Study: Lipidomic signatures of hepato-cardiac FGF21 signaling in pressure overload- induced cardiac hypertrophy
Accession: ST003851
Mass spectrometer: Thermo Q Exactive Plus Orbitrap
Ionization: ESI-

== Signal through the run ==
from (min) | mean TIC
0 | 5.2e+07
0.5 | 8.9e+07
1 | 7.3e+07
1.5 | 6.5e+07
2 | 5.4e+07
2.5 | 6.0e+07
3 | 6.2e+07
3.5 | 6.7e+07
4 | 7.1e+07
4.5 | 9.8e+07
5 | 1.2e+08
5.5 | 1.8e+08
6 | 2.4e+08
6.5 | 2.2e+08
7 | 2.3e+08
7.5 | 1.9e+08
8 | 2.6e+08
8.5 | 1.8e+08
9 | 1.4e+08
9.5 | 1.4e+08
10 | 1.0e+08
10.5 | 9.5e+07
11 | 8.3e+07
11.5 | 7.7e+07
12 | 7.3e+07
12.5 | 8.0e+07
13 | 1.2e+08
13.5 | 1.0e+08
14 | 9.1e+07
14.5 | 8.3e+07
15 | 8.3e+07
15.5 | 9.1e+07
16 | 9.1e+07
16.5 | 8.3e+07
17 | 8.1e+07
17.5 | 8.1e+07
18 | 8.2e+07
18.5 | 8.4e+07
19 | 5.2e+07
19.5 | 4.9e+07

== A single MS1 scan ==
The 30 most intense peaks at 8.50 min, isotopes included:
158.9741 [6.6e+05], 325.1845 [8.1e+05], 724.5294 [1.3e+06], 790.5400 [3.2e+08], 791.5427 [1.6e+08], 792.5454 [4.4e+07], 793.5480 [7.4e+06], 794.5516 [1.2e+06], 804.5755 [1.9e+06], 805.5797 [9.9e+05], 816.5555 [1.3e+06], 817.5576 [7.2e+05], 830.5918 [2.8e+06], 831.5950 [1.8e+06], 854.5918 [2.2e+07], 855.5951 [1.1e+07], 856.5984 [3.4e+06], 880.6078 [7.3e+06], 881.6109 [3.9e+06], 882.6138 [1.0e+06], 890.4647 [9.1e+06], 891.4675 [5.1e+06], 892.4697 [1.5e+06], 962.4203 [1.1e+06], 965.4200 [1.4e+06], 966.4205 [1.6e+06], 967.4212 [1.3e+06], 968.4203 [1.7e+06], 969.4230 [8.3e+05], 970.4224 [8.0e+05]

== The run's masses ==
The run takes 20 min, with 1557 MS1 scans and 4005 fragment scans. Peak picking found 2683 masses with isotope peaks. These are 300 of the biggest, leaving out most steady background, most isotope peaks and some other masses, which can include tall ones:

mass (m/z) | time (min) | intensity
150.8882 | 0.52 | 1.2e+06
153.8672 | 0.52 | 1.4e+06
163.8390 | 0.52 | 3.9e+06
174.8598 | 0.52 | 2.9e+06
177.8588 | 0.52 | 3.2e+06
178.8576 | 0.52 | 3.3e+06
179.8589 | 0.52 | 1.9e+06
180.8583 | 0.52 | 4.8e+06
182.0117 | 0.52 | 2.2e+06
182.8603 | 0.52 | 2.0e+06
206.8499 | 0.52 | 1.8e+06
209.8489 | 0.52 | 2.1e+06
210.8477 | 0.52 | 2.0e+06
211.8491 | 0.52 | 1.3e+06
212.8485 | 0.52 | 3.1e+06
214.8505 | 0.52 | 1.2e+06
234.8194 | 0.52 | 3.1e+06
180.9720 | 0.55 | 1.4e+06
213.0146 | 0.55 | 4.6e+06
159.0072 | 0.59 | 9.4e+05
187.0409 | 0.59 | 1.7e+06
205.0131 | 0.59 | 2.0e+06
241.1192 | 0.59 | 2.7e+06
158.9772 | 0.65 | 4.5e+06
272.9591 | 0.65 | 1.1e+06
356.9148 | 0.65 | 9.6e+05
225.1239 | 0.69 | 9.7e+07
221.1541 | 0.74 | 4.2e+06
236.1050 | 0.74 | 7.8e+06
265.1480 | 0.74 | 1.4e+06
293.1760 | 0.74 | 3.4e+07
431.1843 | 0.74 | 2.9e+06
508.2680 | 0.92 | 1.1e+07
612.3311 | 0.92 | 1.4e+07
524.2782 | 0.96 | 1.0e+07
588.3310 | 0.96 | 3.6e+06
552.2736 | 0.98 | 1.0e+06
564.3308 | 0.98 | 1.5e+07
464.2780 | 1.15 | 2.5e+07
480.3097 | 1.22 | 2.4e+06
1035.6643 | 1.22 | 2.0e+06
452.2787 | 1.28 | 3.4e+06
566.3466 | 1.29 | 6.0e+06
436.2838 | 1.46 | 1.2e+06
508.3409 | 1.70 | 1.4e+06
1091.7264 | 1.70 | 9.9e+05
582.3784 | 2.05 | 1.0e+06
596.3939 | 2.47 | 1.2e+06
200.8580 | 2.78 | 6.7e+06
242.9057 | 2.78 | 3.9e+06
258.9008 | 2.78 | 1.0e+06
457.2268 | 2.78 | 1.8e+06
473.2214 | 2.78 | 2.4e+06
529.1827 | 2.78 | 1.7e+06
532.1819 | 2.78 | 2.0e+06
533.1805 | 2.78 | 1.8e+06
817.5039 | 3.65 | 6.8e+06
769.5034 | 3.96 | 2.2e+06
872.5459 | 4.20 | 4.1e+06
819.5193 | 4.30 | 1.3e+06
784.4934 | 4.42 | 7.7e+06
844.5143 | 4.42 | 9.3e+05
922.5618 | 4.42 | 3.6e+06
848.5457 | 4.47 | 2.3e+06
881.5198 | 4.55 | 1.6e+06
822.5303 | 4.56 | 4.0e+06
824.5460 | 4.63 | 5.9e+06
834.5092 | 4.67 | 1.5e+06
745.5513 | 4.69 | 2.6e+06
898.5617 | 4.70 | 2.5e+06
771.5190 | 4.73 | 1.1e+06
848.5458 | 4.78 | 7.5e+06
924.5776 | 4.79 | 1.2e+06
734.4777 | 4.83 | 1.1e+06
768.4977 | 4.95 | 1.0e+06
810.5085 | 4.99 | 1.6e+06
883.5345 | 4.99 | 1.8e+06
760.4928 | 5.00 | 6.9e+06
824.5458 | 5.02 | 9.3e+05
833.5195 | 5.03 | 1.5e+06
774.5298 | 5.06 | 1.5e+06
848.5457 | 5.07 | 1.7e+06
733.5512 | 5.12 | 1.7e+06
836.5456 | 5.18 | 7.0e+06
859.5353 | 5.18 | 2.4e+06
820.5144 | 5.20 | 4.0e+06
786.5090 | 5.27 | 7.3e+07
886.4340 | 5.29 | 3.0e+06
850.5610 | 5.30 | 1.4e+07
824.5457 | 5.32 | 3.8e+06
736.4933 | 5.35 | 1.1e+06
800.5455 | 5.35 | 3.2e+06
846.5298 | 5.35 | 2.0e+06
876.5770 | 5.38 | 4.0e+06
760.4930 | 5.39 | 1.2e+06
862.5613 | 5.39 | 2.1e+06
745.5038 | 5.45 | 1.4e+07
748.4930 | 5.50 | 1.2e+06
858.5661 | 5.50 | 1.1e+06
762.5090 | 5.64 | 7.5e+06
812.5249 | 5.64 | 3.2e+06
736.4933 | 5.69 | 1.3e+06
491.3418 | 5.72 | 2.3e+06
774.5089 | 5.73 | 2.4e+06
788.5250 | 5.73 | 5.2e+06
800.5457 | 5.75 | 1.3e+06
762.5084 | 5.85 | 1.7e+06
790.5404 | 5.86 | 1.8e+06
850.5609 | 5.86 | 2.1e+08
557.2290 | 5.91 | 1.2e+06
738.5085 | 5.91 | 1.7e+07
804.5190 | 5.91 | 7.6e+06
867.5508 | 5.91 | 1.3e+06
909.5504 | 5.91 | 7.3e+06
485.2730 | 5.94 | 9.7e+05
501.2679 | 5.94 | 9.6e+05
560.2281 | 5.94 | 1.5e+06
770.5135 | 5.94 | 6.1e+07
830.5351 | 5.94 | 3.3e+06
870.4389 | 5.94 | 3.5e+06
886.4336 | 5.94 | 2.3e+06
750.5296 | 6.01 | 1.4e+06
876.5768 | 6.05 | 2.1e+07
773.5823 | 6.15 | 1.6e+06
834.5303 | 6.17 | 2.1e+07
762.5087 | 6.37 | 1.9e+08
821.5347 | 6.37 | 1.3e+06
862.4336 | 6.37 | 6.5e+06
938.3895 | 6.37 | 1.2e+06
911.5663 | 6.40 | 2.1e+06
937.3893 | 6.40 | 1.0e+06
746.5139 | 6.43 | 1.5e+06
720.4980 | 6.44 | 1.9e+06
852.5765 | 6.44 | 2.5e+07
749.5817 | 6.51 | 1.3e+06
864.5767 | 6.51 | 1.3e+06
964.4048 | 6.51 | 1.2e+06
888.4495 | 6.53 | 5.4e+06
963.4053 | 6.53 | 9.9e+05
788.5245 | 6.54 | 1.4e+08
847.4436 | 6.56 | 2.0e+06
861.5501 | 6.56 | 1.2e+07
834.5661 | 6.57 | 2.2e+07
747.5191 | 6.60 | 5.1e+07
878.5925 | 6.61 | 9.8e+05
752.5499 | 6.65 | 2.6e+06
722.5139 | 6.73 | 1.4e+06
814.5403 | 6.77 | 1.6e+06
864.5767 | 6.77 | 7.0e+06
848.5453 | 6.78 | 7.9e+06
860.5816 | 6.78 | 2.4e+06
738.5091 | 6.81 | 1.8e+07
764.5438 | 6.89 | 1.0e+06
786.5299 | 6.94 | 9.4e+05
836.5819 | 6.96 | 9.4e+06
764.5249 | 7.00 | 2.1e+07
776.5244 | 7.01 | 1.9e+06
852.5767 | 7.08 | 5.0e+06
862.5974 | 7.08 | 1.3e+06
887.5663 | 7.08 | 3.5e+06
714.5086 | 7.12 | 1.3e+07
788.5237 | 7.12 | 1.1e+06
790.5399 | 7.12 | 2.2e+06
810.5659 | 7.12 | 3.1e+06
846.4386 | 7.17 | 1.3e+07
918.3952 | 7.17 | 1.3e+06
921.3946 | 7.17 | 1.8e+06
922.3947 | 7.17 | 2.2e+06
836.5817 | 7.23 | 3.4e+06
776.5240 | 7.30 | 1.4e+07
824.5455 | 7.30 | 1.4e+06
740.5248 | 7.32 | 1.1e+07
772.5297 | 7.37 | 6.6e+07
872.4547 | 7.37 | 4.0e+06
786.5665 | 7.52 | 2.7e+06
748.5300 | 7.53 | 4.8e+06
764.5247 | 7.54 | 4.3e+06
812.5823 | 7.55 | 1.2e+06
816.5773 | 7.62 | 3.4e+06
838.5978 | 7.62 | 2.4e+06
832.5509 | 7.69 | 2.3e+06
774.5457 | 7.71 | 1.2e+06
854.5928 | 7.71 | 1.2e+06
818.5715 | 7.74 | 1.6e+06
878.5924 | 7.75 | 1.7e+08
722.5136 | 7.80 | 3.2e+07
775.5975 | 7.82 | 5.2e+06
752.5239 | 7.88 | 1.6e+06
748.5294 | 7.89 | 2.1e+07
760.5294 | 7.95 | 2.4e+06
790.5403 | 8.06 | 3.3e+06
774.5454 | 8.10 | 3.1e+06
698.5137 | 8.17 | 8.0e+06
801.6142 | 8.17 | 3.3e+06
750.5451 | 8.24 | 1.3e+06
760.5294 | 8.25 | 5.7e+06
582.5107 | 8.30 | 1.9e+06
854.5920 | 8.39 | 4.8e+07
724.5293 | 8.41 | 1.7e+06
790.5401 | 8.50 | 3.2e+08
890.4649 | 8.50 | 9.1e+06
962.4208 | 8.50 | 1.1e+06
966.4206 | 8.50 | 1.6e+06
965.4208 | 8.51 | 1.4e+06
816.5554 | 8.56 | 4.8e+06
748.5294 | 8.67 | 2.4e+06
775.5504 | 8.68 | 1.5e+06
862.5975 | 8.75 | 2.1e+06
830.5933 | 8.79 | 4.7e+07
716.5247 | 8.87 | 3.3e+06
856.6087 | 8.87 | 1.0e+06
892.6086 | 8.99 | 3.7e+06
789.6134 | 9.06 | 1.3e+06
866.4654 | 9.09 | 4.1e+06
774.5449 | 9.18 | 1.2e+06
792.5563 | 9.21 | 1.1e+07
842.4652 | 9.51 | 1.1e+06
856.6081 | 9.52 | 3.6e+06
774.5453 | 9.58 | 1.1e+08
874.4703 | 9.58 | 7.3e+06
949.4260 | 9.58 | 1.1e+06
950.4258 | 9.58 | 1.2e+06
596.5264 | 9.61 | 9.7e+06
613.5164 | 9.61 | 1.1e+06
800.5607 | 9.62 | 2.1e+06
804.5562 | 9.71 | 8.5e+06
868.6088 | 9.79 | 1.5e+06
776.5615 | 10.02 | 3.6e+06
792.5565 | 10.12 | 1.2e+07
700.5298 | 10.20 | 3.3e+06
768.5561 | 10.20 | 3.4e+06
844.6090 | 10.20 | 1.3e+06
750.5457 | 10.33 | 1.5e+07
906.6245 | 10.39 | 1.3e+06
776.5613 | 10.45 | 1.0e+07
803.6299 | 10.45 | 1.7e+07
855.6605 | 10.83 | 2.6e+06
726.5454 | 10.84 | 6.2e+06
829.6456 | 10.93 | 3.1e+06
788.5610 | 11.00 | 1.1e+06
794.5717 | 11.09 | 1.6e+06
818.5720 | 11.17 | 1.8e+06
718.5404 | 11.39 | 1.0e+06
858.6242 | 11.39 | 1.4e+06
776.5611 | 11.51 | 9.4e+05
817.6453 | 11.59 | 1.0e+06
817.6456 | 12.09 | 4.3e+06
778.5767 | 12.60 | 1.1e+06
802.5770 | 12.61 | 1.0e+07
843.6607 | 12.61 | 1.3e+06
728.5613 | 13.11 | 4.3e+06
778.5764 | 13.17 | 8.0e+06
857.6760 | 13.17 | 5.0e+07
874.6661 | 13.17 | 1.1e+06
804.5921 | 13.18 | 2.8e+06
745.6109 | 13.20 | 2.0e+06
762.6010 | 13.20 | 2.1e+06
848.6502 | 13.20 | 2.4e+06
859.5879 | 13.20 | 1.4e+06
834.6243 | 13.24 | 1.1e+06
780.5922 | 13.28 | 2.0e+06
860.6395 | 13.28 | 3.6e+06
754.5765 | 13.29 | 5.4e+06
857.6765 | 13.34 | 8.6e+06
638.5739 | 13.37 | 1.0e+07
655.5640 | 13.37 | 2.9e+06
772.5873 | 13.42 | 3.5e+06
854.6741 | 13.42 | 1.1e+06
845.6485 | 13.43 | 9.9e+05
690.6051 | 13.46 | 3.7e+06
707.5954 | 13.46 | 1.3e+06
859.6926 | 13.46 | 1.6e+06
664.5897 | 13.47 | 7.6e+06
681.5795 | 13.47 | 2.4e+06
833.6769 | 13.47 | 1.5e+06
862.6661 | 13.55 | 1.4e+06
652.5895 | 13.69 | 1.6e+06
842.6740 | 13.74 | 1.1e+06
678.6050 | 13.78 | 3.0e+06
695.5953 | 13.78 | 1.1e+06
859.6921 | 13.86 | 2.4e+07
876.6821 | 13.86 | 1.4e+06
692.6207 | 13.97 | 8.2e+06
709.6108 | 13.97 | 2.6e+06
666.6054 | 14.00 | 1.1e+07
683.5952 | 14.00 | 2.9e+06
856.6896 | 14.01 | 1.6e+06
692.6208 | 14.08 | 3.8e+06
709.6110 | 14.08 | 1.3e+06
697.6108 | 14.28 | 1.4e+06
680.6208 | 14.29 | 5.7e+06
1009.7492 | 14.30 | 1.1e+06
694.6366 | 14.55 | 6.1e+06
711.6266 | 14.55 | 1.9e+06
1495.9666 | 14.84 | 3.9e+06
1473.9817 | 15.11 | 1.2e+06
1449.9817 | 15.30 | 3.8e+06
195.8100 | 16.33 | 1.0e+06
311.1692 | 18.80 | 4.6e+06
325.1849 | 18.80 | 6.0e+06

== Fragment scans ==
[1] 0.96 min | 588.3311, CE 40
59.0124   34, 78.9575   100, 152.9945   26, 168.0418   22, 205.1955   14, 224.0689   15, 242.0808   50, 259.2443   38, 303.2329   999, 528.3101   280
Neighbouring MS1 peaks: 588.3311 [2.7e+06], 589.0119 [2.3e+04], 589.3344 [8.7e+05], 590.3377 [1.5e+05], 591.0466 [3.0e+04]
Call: LPC 20:4, C28H50NO7P, [M+HCOO]-; lysophosphatidylcholine by its class-specific fragments.
Annotated peaks: m/z 528.3101 C27H47NO7P- (C2H4O2 lost); m/z 303.2329 C20H31O2-; m/z 242.0808 C7H17NO6P-

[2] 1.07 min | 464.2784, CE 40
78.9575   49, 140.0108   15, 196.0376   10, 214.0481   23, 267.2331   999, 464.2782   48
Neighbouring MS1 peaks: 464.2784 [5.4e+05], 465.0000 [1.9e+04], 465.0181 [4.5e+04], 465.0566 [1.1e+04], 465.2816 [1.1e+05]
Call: Lipid: LPE 17:1 (C22H44NO7P, [M-H]-).
Annotated peaks: m/z 464.2782 precursor; m/z 267.2331 C17H31O2-

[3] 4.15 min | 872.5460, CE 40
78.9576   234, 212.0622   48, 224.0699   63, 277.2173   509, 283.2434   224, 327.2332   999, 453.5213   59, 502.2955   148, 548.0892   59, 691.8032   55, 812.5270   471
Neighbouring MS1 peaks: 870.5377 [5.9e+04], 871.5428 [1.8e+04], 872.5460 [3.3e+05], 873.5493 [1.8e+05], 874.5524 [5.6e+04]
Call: PC 18:3_22:6, C48H78NO8P, [M+HCOO]-; phosphatidylcholine by its class-specific fragments.
Annotated peaks: m/z 502.2955 C32H40NO4-; m/z 327.2332 C22H31O2-; m/z 283.2434 C21H31-; m/z 277.2173 C18H29O2-; m/z 224.0699 C7H15NO5P-

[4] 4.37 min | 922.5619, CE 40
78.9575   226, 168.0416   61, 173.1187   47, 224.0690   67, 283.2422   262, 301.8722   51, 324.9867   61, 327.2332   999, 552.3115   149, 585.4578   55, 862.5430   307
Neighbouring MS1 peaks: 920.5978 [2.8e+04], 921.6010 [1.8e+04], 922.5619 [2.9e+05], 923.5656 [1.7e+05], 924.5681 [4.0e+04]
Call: Lipid: PC 22:6_22:6 (C52H80NO8P, [M+HCOO]-).
Annotated peaks: m/z 552.3115 C36H42NO4-; m/z 327.2332 C22H31O2-; m/z 283.2422 C21H31-; m/z 224.0690 C7H15NO5P-; m/z 173.1187 C9H17O3-

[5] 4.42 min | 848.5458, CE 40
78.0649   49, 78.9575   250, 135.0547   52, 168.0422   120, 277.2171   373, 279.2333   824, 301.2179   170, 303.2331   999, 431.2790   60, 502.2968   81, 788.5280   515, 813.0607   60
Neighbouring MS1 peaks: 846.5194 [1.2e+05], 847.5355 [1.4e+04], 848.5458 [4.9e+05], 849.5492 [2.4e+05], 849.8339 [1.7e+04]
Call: Fragments are those of a phosphatidylcholine. Mass fits PC 38:7, C46H78NO8P, as [M+HCOO]-.
Annotated peaks: m/z 303.2331 C20H31O2-; m/z 301.2179 C20H29O2-; m/z 279.2333 C18H31O2-; m/z 277.2171 C18H29O2-; m/z 168.0422 C4H11NO4P-

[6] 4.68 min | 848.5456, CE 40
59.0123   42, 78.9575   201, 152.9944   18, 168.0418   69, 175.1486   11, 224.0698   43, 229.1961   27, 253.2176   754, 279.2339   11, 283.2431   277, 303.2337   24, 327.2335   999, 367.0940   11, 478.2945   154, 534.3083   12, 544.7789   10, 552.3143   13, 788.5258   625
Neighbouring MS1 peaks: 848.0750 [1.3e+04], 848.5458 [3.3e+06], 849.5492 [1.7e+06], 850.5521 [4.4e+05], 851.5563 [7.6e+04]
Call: Fragments are those of a phosphatidylcholine. Mass fits PC 16:1_22:6, C46H78NO8P, as [M+HCOO]-.
Annotated peaks: m/z 478.2945 C23H45NO7P-; m/z 327.2335 C22H31O2-; m/z 283.2431 C21H31-; m/z 253.2176 C16H29O2-; m/z 224.0698 C7H15NO5P-

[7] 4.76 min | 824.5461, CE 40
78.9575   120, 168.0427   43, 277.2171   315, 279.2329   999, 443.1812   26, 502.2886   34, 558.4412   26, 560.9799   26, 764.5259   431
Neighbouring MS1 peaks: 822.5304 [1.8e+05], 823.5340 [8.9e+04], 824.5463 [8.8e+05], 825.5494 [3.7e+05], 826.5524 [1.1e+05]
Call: Lipid: PC 18:2_18:3 (C44H78NO8P, [M+HCOO]-). Chain lengths come from the fragments; sn-positions and double-bond positions are open.
Annotated peaks: m/z 279.2329 C18H31O2-; m/z 277.2171 C18H29O2-; m/z 168.0427 C4H11NO4P-

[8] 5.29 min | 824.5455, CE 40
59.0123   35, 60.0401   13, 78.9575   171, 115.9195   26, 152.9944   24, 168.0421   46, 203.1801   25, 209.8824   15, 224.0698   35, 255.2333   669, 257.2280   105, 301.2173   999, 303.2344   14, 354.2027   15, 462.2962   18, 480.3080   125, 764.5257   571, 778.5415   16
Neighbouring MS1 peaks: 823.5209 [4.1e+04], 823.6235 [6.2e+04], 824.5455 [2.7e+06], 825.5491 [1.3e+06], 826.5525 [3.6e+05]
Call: Fragments are those of a phosphatidylcholine. Mass fits PC 16:0_20:5, C44H78NO8P, as [M+HCOO]-.
Annotated peaks: m/z 480.3080 C23H47NO7P-; m/z 301.2173 C20H29O2-; m/z 257.2280 C19H29-; m/z 255.2333 C16H31O2-; m/z 168.0421 C4H11NO4P-

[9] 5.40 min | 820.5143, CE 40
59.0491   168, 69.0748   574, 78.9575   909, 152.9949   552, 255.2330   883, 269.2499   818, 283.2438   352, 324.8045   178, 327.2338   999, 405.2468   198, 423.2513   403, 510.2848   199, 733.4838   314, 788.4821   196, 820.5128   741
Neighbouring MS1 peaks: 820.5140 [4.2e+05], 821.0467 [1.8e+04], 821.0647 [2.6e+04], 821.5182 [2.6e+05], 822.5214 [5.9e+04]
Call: The fragments point to phosphatidylserine: PS 17:0_22:6, C45H76NO10P, [M-H]-.
Annotated peaks: m/z 820.5128 precursor; m/z 423.2513 C20H40O7P-; m/z 405.2468 C30H31N-•; m/z 327.2338 C22H31O2-; m/z 283.2438 C21H31-; m/z 255.2330 C16H31O2-; m/z 152.9949 C3H6O5P-

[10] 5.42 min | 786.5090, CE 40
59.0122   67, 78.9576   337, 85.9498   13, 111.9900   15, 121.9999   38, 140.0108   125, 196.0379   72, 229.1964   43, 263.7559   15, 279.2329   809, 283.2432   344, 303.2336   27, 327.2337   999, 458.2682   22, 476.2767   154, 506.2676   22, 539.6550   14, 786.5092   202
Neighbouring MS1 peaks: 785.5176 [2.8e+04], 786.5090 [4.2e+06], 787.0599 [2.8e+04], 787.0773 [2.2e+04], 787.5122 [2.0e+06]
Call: Level 3: PE 18:2_22:6 | C45H74NO8P | [M-H]-.
Annotated peaks: m/z 786.5092 precursor; m/z 476.2767 C23H43NO7P-; m/z 327.2337 C22H31O2-; m/z 283.2432 C21H31-; m/z 279.2329 C18H31O2-; m/z 229.1964 C17H25-; m/z 196.0379 C5H11NO5P-; m/z 140.0108 C2H7NO4P-

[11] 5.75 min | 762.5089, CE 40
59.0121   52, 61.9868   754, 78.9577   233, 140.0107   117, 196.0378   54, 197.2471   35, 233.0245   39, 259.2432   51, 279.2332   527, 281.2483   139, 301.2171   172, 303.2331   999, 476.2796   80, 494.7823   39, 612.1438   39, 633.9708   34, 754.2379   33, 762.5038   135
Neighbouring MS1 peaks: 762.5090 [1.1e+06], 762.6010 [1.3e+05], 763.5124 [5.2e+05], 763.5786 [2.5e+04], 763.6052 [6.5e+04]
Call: Lipid: PE 18:2_20:4 (C43H74NO8P, [M-H]-).
Annotated peaks: m/z 762.5038 precursor; m/z 303.2331 C20H31O2-; m/z 301.2171 C20H29O2-; m/z 281.2483 C18H33O2-; m/z 279.2332 C18H31O2-; m/z 259.2432 C19H31-; m/z 196.0378 C5H11NO5P-; m/z 140.0107 C6H4O4-•

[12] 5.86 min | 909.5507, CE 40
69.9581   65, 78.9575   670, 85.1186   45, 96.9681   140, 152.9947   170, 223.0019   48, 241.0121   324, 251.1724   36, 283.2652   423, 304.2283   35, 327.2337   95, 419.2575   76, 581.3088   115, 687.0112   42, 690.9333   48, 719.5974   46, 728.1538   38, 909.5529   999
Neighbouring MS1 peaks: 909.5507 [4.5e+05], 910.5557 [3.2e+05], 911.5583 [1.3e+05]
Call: Fragments are those of a phosphatidylinositol. Mass fits PI 18:0_22:6, C49H83O13P, as [M-H]-.
Annotated peaks: m/z 909.5529 precursor; m/z 719.5974 C48H79O4-; m/z 581.3088 C27H50O11P-; m/z 419.2575 C21H40O6P-; m/z 327.2337 C22H31O2-; m/z 241.0121 C6H10O8P-; m/z 223.0019 C6H8O7P-

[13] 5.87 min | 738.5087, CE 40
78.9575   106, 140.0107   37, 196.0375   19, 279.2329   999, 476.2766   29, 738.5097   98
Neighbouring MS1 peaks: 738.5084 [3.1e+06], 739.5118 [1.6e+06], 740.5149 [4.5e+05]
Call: Lipid: PE 18:2_18:2 (C41H74NO8P, [M-H]-).
Annotated peaks: m/z 738.5097 precursor; m/z 279.2329 C18H31O2-

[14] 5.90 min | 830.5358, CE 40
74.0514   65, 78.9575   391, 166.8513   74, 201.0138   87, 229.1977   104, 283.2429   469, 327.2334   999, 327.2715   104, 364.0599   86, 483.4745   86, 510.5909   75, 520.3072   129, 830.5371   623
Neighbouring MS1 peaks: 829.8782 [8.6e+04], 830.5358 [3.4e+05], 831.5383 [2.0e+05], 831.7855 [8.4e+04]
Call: [M+CH3COO]- of PE O-40:9, C45H74NO7P. Another ion of the same compound would help confirm this.
Annotated peaks: m/z 830.5371 precursor; m/z 520.3072 C32H42NO5-; m/z 364.0599 C16H15NO7P-; m/z 327.2334 C22H31O2-; m/z 283.2429 C21H31-

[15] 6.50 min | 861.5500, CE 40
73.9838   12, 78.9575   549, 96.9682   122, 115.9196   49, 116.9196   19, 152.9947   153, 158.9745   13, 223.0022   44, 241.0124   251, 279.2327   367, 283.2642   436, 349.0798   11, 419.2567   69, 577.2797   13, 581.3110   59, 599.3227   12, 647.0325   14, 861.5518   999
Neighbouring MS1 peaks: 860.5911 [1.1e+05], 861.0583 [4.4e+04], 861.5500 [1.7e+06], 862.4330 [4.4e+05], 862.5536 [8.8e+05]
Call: The fragments point to phosphatidylinositol: PI 18:0_18:2, C45H83O13P, [M-H]-. Chain lengths come from the fragments; sn-positions and double-bond positions are open.
Annotated peaks: m/z 861.5518 precursor; m/z 581.3110 C27H50O11P-; m/z 419.2567 C21H40O6P-; m/z 283.2642 C18H35O2-; m/z 279.2327 C18H31O2-; m/z 241.0124 C6H10O8P-; m/z 223.0022 C6H8O7P-

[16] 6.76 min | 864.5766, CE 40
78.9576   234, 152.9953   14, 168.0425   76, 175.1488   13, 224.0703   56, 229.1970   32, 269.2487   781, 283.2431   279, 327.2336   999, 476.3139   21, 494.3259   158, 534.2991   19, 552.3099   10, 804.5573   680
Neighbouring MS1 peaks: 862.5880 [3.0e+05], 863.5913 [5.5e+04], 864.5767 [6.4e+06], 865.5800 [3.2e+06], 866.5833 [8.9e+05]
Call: Fragments are those of a phosphatidylcholine. Mass fits PC 17:0_22:6, C47H82NO8P, as [M+HCOO]-.
Annotated peaks: m/z 494.3259 C24H49NO7P-; m/z 327.2336 C22H31O2-; m/z 283.2431 C21H31-; m/z 269.2487 C17H33O2-; m/z 168.0425 C4H11NO4P-

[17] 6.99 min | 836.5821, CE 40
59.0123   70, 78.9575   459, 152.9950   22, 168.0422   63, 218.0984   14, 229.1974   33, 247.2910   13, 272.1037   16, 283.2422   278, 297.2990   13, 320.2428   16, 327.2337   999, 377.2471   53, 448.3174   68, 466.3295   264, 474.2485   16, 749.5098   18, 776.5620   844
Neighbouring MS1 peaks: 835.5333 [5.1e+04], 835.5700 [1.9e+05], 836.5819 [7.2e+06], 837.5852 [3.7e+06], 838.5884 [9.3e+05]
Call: [M+HCOO]- of PC O-38:6, C46H82NO7P.
Annotated peaks: m/z 466.3295 C23H49NO6P-; m/z 377.2471 C19H38O5P-; m/z 327.2337 C22H31O2-; m/z 283.2422 C21H31-; m/z 168.0422 C4H11NO4P-

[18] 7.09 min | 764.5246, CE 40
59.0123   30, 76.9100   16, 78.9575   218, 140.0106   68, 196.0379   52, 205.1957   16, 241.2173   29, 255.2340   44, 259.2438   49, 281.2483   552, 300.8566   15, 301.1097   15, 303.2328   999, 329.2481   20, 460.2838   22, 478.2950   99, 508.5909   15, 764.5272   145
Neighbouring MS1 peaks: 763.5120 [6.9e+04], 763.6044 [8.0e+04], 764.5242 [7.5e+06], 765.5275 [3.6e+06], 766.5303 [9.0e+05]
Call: phosphatidylethanolamine; PE 18:1_20:4; C43H76NO8P; [M-H]-.
Annotated peaks: m/z 764.5272 precursor; m/z 478.2950 C23H45NO7P-; m/z 303.2328 C20H31O2-; m/z 281.2483 C18H33O2-; m/z 259.2438 C19H31-; m/z 196.0379 C5H11NO5P-

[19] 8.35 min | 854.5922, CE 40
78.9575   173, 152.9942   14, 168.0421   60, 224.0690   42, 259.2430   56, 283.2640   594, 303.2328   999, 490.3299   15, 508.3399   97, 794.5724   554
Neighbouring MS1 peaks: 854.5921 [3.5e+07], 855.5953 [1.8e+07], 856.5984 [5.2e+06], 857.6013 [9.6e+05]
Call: Fragments are those of a phosphatidylcholine. Mass fits PC 18:0_20:4, C46H84NO8P, as [M+HCOO]-. Chain lengths come from the fragments; sn-positions and double-bond positions are open.
Annotated peaks: m/z 794.5724 C45H81NO8P- (C2H4O2 lost); m/z 508.3399 C25H51NO7P-; m/z 303.2328 C20H31O2-; m/z 283.2640 C18H35O2-; m/z 259.2430 C19H31-; m/z 224.0690 C7H15NO5P-; m/z 168.0421 C4H11NO4P-

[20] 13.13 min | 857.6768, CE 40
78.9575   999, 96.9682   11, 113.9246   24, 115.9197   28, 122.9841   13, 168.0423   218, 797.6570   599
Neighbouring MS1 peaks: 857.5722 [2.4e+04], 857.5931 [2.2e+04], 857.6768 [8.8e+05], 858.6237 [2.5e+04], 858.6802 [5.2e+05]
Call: Fragments are those of a sphingomyelin. Mass fits SM 42:2;O2, C47H93N2O6P, as [M+HCOO]-.
Annotated peaks: m/z 168.0423 C4H11NO4P-

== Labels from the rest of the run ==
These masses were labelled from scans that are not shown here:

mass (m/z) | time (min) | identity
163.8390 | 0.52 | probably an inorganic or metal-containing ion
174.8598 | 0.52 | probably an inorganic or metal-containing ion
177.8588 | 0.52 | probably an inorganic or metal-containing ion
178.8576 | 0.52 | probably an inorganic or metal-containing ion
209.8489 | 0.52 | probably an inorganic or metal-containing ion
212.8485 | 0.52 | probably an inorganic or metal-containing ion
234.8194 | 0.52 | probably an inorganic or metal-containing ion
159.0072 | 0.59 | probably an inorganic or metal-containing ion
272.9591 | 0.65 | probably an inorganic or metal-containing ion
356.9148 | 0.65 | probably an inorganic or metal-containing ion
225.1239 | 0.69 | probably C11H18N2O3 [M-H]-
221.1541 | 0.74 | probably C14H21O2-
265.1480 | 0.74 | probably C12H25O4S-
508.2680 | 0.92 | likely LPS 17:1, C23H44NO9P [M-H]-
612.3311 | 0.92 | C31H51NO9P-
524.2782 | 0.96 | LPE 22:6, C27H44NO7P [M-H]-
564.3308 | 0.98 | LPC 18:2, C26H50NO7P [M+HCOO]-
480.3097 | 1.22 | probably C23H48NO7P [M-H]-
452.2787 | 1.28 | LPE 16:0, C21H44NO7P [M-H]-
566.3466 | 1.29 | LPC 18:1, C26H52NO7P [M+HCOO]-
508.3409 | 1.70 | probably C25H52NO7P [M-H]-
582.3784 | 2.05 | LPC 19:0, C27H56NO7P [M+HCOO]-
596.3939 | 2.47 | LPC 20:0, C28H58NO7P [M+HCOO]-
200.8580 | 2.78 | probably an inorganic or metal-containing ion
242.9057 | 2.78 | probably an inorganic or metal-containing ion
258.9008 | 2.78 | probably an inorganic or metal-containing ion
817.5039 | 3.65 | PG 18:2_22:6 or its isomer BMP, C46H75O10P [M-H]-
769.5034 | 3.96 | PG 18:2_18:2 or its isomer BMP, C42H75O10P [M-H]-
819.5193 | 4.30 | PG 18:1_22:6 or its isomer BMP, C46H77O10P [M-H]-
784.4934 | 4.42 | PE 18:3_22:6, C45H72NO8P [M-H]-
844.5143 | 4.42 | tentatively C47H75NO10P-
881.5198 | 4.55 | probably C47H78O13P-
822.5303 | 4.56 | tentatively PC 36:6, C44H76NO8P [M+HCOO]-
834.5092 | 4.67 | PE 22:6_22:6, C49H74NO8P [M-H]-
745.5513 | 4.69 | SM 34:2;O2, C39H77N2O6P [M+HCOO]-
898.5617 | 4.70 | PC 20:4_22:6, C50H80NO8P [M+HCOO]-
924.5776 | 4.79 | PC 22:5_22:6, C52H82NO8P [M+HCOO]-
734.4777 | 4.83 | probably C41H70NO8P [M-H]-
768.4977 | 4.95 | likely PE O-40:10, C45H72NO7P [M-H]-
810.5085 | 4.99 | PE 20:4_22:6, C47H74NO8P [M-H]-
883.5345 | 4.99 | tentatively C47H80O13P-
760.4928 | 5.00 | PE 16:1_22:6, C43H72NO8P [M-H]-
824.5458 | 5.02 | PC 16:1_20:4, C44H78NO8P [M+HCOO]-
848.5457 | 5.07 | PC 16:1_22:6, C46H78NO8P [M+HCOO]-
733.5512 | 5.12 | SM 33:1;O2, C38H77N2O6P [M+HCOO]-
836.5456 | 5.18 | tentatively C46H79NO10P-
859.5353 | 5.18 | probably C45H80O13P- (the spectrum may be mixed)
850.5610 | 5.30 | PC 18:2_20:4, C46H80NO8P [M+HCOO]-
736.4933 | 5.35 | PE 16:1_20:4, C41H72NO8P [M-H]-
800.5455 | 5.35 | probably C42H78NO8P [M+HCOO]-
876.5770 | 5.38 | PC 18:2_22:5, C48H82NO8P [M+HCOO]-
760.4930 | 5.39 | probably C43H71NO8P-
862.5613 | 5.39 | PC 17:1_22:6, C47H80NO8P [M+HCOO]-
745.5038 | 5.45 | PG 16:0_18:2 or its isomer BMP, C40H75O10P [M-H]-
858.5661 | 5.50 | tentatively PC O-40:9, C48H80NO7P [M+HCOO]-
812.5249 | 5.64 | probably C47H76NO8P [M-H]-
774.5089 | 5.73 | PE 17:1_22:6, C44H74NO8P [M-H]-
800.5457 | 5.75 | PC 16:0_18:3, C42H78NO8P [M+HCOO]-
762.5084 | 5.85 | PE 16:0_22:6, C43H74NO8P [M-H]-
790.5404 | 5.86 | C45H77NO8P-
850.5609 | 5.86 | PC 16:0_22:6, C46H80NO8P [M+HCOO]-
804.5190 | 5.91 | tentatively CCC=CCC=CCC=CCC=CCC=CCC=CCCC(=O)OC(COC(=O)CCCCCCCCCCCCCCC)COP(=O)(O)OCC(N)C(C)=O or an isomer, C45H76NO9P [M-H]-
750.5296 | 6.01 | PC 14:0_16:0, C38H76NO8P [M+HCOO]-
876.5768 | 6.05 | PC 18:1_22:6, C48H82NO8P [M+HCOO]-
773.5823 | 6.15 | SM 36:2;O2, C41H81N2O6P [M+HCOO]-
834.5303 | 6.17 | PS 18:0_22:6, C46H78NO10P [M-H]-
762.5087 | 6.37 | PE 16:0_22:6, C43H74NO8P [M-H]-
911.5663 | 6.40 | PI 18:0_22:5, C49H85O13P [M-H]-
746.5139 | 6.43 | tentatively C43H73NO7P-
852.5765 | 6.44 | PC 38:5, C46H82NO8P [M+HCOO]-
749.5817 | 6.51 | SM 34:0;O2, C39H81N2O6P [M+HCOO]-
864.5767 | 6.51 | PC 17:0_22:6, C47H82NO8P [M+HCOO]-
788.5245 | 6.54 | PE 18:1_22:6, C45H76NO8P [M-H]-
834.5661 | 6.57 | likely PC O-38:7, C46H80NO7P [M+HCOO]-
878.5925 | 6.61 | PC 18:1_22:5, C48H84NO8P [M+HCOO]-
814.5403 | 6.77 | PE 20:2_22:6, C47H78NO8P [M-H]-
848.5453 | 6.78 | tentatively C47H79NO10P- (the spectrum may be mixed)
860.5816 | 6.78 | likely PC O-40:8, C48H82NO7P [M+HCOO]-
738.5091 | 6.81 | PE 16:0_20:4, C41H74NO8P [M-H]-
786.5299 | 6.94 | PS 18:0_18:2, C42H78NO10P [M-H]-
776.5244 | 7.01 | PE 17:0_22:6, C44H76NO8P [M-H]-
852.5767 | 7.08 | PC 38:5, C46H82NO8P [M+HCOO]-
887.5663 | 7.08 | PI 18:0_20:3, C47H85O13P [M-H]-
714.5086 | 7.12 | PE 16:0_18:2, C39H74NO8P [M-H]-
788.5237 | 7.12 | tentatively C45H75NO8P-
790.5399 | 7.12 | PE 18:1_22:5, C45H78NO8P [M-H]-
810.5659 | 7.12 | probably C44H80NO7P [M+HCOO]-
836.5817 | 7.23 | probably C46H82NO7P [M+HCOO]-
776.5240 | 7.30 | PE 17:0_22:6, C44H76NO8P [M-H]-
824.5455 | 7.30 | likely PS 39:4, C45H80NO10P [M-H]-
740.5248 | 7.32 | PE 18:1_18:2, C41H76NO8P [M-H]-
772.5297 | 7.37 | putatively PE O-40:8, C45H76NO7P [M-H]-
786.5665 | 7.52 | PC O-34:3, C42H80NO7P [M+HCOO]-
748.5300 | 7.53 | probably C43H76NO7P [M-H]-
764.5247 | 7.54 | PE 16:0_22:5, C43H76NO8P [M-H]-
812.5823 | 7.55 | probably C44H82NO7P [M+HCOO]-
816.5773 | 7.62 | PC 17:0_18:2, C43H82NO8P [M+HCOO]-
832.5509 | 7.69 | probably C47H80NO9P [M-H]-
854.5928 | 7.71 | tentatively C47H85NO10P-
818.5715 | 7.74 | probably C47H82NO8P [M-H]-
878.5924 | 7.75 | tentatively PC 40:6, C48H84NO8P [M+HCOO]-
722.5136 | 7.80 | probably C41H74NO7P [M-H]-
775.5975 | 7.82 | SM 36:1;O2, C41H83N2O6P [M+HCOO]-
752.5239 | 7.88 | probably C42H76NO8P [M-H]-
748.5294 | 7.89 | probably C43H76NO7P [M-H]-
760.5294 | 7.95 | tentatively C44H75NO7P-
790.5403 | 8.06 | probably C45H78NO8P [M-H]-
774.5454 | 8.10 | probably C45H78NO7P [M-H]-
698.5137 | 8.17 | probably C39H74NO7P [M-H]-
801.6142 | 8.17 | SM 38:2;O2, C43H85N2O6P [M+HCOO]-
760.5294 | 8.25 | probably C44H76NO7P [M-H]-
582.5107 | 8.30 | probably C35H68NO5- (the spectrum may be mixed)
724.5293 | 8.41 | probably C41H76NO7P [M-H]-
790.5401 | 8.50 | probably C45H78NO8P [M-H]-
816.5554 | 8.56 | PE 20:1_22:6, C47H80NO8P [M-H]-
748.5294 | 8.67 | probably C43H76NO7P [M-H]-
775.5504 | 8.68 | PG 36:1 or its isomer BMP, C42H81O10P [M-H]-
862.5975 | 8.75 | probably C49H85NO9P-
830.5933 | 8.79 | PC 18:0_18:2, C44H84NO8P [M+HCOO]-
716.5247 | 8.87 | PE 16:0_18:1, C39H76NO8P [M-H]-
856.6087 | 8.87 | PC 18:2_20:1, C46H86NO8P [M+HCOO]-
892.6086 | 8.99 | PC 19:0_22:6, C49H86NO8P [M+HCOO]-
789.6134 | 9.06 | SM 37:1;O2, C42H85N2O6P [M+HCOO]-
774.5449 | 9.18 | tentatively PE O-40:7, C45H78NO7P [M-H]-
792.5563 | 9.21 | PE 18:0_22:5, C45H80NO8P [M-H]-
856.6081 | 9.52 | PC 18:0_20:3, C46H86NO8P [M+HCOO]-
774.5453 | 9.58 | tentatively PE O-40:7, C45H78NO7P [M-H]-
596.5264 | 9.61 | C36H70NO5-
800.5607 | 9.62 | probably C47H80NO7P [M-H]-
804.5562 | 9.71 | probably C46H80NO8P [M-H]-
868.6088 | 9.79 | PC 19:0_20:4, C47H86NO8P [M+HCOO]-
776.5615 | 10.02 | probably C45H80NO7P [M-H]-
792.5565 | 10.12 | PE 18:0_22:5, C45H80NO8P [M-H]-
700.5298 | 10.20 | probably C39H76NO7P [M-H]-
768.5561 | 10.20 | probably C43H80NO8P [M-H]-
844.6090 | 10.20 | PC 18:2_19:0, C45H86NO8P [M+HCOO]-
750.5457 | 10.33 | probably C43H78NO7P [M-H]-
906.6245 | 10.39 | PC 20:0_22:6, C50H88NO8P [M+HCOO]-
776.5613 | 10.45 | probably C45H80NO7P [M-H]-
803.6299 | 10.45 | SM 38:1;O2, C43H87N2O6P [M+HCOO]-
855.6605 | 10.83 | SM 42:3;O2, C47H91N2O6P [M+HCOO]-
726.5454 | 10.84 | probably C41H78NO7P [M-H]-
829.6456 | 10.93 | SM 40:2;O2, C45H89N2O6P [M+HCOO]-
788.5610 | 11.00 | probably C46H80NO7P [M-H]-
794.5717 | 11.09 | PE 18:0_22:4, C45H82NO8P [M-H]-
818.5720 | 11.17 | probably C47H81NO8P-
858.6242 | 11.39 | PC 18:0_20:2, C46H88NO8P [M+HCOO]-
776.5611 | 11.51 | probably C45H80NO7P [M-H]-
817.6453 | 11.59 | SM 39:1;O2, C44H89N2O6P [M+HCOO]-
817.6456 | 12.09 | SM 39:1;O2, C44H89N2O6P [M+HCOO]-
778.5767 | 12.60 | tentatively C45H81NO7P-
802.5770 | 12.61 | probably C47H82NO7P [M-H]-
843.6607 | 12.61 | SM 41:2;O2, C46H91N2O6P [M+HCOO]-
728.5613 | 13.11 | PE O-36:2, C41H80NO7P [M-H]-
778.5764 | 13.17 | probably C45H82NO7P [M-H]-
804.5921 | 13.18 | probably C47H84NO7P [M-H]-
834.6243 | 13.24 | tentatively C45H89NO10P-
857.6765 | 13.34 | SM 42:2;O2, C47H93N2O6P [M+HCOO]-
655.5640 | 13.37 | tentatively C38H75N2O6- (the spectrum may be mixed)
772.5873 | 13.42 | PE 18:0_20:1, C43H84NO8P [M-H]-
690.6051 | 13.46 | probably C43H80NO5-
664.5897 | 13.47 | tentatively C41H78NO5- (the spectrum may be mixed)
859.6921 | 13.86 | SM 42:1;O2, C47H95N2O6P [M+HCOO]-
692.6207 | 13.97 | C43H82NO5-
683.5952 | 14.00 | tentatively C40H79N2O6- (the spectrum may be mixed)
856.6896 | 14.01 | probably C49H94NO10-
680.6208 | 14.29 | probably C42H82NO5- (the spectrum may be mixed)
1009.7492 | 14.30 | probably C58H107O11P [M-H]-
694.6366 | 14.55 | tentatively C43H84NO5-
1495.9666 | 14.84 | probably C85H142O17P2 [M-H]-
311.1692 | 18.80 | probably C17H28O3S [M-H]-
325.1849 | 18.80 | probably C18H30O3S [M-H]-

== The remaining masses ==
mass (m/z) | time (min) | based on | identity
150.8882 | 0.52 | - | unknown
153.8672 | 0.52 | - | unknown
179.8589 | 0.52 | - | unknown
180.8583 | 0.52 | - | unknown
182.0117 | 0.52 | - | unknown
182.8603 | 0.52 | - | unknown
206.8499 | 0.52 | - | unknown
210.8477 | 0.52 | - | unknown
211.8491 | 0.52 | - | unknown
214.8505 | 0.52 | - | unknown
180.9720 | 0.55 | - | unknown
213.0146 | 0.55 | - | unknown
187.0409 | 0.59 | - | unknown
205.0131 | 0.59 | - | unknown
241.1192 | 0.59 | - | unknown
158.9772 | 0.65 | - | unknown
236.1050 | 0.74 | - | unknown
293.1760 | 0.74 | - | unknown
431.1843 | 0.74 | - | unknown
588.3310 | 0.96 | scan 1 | LPC 20:4, C28H50NO7P [M+HCOO]-
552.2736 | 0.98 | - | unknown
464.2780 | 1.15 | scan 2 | LPE 17:1, C22H44NO7P [M-H]-
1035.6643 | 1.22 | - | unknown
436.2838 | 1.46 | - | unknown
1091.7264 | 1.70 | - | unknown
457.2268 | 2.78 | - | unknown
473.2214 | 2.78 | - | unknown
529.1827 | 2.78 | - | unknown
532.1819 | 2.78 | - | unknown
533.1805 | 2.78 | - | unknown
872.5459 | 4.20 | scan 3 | PC 18:3_22:6, C48H78NO8P [M+HCOO]-
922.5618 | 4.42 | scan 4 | PC 22:6_22:6, C52H80NO8P [M+HCOO]-
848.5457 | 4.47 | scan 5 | PC 38:7, C46H78NO8P [M+HCOO]-
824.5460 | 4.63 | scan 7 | PC 18:2_18:3, C44H78NO8P [M+HCOO]-
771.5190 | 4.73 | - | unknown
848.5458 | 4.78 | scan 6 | PC 16:1_22:6, C46H78NO8P [M+HCOO]-
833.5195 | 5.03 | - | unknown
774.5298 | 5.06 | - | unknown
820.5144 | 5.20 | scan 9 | PS 17:0_22:6, C45H76NO10P [M-H]-
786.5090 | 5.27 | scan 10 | PE 18:2_22:6, C45H74NO8P [M-H]-
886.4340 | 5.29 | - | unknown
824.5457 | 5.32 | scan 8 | PC 16:0_20:5, C44H78NO8P [M+HCOO]-
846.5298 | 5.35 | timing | probably [M-H+HCOONa]- of the molecule that gives 824.5457 (PC 16:0_20:5)
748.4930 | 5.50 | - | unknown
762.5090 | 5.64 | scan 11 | PE 18:2_20:4, C43H74NO8P [M-H]-
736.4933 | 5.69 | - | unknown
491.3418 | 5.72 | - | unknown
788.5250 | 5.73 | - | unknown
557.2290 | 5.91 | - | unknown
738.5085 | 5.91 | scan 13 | PE 18:2_18:2, C41H74NO8P [M-H]-
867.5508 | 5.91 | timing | probably [M+NO3]- of the molecule that gives 850.5609 (PC 16:0_22:6)
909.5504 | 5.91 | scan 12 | PI 18:0_22:6, C49H83O13P [M-H]-
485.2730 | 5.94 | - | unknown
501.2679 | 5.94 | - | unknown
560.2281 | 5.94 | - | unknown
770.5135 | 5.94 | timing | probably [M-H]- of the molecule that gives 830.5351 (likely PE O-40:9)
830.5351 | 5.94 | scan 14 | likely PE O-40:9, C45H74NO7P [M+CH3COO]-
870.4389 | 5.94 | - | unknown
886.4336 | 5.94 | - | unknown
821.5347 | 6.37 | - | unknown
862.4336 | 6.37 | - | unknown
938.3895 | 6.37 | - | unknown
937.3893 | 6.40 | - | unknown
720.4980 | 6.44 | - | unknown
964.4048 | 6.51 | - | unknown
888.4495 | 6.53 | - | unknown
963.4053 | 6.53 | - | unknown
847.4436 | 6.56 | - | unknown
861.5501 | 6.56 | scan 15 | PI 18:0_18:2, C45H83O13P [M-H]-
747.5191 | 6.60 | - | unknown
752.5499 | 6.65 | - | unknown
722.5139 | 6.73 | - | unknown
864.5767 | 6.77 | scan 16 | PC 17:0_22:6, C47H82NO8P [M+HCOO]-
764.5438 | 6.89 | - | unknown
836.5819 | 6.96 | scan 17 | PC O-38:6, C46H82NO7P [M+HCOO]-
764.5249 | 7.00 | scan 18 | PE 18:1_20:4, C43H76NO8P [M-H]-
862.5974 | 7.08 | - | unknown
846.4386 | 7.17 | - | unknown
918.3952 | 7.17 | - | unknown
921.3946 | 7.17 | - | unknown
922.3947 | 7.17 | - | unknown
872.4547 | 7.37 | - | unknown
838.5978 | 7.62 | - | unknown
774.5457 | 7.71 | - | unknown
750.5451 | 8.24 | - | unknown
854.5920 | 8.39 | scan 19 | PC 18:0_20:4, C46H84NO8P [M+HCOO]-
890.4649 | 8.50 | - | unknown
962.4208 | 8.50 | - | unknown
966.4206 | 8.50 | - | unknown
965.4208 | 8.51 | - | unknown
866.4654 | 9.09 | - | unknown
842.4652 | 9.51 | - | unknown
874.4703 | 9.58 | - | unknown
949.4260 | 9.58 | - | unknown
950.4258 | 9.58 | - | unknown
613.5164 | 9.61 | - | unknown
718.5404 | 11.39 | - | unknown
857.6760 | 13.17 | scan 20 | SM 42:2;O2, C47H93N2O6P [M+HCOO]-
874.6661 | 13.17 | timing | probably [M+NO3]- of the molecule that gives 857.6760 (SM 42:2;O2)
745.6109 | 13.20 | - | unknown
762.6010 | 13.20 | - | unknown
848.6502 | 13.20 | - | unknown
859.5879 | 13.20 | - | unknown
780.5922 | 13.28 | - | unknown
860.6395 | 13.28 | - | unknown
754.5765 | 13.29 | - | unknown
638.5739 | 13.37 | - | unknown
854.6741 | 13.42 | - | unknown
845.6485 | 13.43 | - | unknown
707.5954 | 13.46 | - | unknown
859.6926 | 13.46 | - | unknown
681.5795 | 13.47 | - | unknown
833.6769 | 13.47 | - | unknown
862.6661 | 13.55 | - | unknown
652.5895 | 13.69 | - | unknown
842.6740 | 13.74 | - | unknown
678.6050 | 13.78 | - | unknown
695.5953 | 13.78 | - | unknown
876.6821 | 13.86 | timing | probably [M+NO3]- of the molecule that gives 859.6921 (SM 42:1;O2)
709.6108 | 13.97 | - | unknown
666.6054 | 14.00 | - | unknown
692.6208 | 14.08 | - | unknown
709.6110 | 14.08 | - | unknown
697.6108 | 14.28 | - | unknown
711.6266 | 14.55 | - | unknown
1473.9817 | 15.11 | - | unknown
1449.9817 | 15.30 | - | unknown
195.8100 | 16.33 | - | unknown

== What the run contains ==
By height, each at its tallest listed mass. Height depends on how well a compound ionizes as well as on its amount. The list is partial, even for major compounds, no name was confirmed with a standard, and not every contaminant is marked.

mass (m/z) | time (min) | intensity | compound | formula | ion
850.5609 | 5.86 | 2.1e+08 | PC 16:0_22:6 | C46H80NO8P | [M+HCOO]-
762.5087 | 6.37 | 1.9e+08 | PE 16:0_22:6 | C43H74NO8P | [M-H]-
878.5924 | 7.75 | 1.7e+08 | tentatively PC 40:6 | C48H84NO8P | [M+HCOO]-
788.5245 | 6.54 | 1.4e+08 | PE 18:1_22:6 | C45H76NO8P | [M-H]-
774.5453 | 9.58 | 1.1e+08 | tentatively PE O-40:7 | C45H78NO7P | [M-H]-
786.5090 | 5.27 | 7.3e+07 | PE 18:2_22:6 | C45H74NO8P | [M-H]-
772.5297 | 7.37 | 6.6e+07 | putatively PE O-40:8 | C45H76NO7P | [M-H]-
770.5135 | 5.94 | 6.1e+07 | likely PE O-40:9 | C45H74NO7P | probably [M-H]-
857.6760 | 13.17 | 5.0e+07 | SM 42:2;O2 | C47H93N2O6P | [M+HCOO]-
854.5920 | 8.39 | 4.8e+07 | PC 18:0_20:4 | C46H84NO8P | [M+HCOO]-
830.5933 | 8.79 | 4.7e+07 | PC 18:0_18:2 | C44H84NO8P | [M+HCOO]-
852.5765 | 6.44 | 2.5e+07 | PC 38:5 | C46H82NO8P | [M+HCOO]-
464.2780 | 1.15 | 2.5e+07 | LPE 17:1 | C22H44NO7P | [M-H]-
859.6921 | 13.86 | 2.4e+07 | SM 42:1;O2 | C47H95N2O6P | [M+HCOO]-
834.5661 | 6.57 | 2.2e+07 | likely PC O-38:7 | C46H80NO7P | [M+HCOO]-
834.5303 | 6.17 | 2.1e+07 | PS 18:0_22:6 | C46H78NO10P | [M-H]-
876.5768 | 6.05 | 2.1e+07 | PC 18:1_22:6 | C48H82NO8P | [M+HCOO]-
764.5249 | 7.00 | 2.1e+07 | PE 18:1_20:4 | C43H76NO8P | [M-H]-
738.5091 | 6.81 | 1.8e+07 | PE 16:0_20:4 | C41H74NO8P | [M-H]-
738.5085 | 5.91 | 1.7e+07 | PE 18:2_18:2 | C41H74NO8P | [M-H]-
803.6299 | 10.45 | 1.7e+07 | SM 38:1;O2 | C43H87N2O6P | [M+HCOO]-
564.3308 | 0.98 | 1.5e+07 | LPC 18:2 | C26H50NO7P | [M+HCOO]-
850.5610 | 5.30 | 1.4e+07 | PC 18:2_20:4 | C46H80NO8P | [M+HCOO]-
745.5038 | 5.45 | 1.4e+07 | PG 16:0_18:2 or its isomer BMP | C40H75O10P | [M-H]-
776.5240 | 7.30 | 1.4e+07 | PE 17:0_22:6 | C44H76NO8P | [M-H]-
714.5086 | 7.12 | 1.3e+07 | PE 16:0_18:2 | C39H74NO8P | [M-H]-
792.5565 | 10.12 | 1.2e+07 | PE 18:0_22:5 | C45H80NO8P | [M-H]-
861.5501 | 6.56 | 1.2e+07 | PI 18:0_18:2 | C45H83O13P | [M-H]-
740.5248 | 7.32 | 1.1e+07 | PE 18:1_18:2 | C41H76NO8P | [M-H]-
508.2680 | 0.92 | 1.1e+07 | likely LPS 17:1 | C23H44NO9P | [M-H]-
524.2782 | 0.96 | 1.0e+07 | LPE 22:6 | C27H44NO7P | [M-H]-
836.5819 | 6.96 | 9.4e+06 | PC O-38:6 | C46H82NO7P | [M+HCOO]-
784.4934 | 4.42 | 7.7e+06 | PE 18:3_22:6 | C45H72NO8P | [M-H]-
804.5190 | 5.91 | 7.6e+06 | tentatively CCC=CCC=CCC=CCC=CCC=CCC=CCCC(=O)OC(COC(=O)CCCCCCCCCCCCCCC)COP(=O)(O)OCC(N)C(C)=O or an isomer | C45H76NO9P | [M-H]-
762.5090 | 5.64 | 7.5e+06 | PE 18:2_20:4 | C43H74NO8P | [M-H]-
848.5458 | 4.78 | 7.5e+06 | PC 16:1_22:6 | C46H78NO8P | [M+HCOO]-
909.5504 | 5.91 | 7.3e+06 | PI 18:0_22:6 | C49H83O13P | [M-H]-
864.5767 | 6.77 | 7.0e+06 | PC 17:0_22:6 | C47H82NO8P | [M+HCOO]-
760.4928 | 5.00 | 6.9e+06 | PE 16:1_22:6 | C43H72NO8P | [M-H]-
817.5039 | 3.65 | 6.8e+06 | PG 18:2_22:6 or its isomer BMP | C46H75O10P | [M-H]-
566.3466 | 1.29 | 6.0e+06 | LPC 18:1 | C26H52NO7P | [M+HCOO]-
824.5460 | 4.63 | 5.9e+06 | PC 18:2_18:3 | C44H78NO8P | [M+HCOO]-
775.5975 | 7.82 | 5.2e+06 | SM 36:1;O2 | C41H83N2O6P | [M+HCOO]-
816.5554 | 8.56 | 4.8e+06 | PE 20:1_22:6 | C47H80NO8P | [M-H]-
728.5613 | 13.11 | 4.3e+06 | PE O-36:2 | C41H80NO7P | [M-H]-
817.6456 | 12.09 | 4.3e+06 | SM 39:1;O2 | C44H89N2O6P | [M+HCOO]-
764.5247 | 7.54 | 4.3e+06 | PE 16:0_22:5 | C43H76NO8P | [M-H]-
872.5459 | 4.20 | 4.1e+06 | PC 18:3_22:6 | C48H78NO8P | [M+HCOO]-
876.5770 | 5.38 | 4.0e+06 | PC 18:2_22:5 | C48H82NO8P | [M+HCOO]-
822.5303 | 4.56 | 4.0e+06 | tentatively PC 36:6 | C44H76NO8P | [M+HCOO]-
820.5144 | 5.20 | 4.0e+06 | PS 17:0_22:6 | C45H76NO10P | [M-H]-
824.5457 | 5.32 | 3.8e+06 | PC 16:0_20:5 | C44H78NO8P | [M+HCOO]-
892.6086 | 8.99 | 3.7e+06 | PC 19:0_22:6 | C49H86NO8P | [M+HCOO]-
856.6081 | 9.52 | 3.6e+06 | PC 18:0_20:3 | C46H86NO8P | [M+HCOO]-
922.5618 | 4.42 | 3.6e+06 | PC 22:6_22:6 | C52H80NO8P | [M+HCOO]-
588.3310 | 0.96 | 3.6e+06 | LPC 20:4 | C28H50NO7P | [M+HCOO]-
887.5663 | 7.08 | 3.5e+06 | PI 18:0_20:3 | C47H85O13P | [M-H]-
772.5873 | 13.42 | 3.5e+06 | PE 18:0_20:1 | C43H84NO8P | [M-H]-
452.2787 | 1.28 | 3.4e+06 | LPE 16:0 | C21H44NO7P | [M-H]-
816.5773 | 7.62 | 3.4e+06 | PC 17:0_18:2 | C43H82NO8P | [M+HCOO]-
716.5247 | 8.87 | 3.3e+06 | PE 16:0_18:1 | C39H76NO8P | [M-H]-
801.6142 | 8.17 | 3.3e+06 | SM 38:2;O2 | C43H85N2O6P | [M+HCOO]-
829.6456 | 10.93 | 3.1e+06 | SM 40:2;O2 | C45H89N2O6P | [M+HCOO]-
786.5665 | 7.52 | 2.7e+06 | PC O-34:3 | C42H80NO7P | [M+HCOO]-
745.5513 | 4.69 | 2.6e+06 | SM 34:2;O2 | C39H77N2O6P | [M+HCOO]-
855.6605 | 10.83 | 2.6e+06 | SM 42:3;O2 | C47H91N2O6P | [M+HCOO]-
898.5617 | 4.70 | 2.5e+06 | PC 20:4_22:6 | C50H80NO8P | [M+HCOO]-
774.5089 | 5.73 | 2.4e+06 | PE 17:1_22:6 | C44H74NO8P | [M-H]-
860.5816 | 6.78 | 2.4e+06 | likely PC O-40:8 | C48H82NO7P | [M+HCOO]-
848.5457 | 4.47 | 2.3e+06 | PC 38:7 | C46H78NO8P | [M+HCOO]-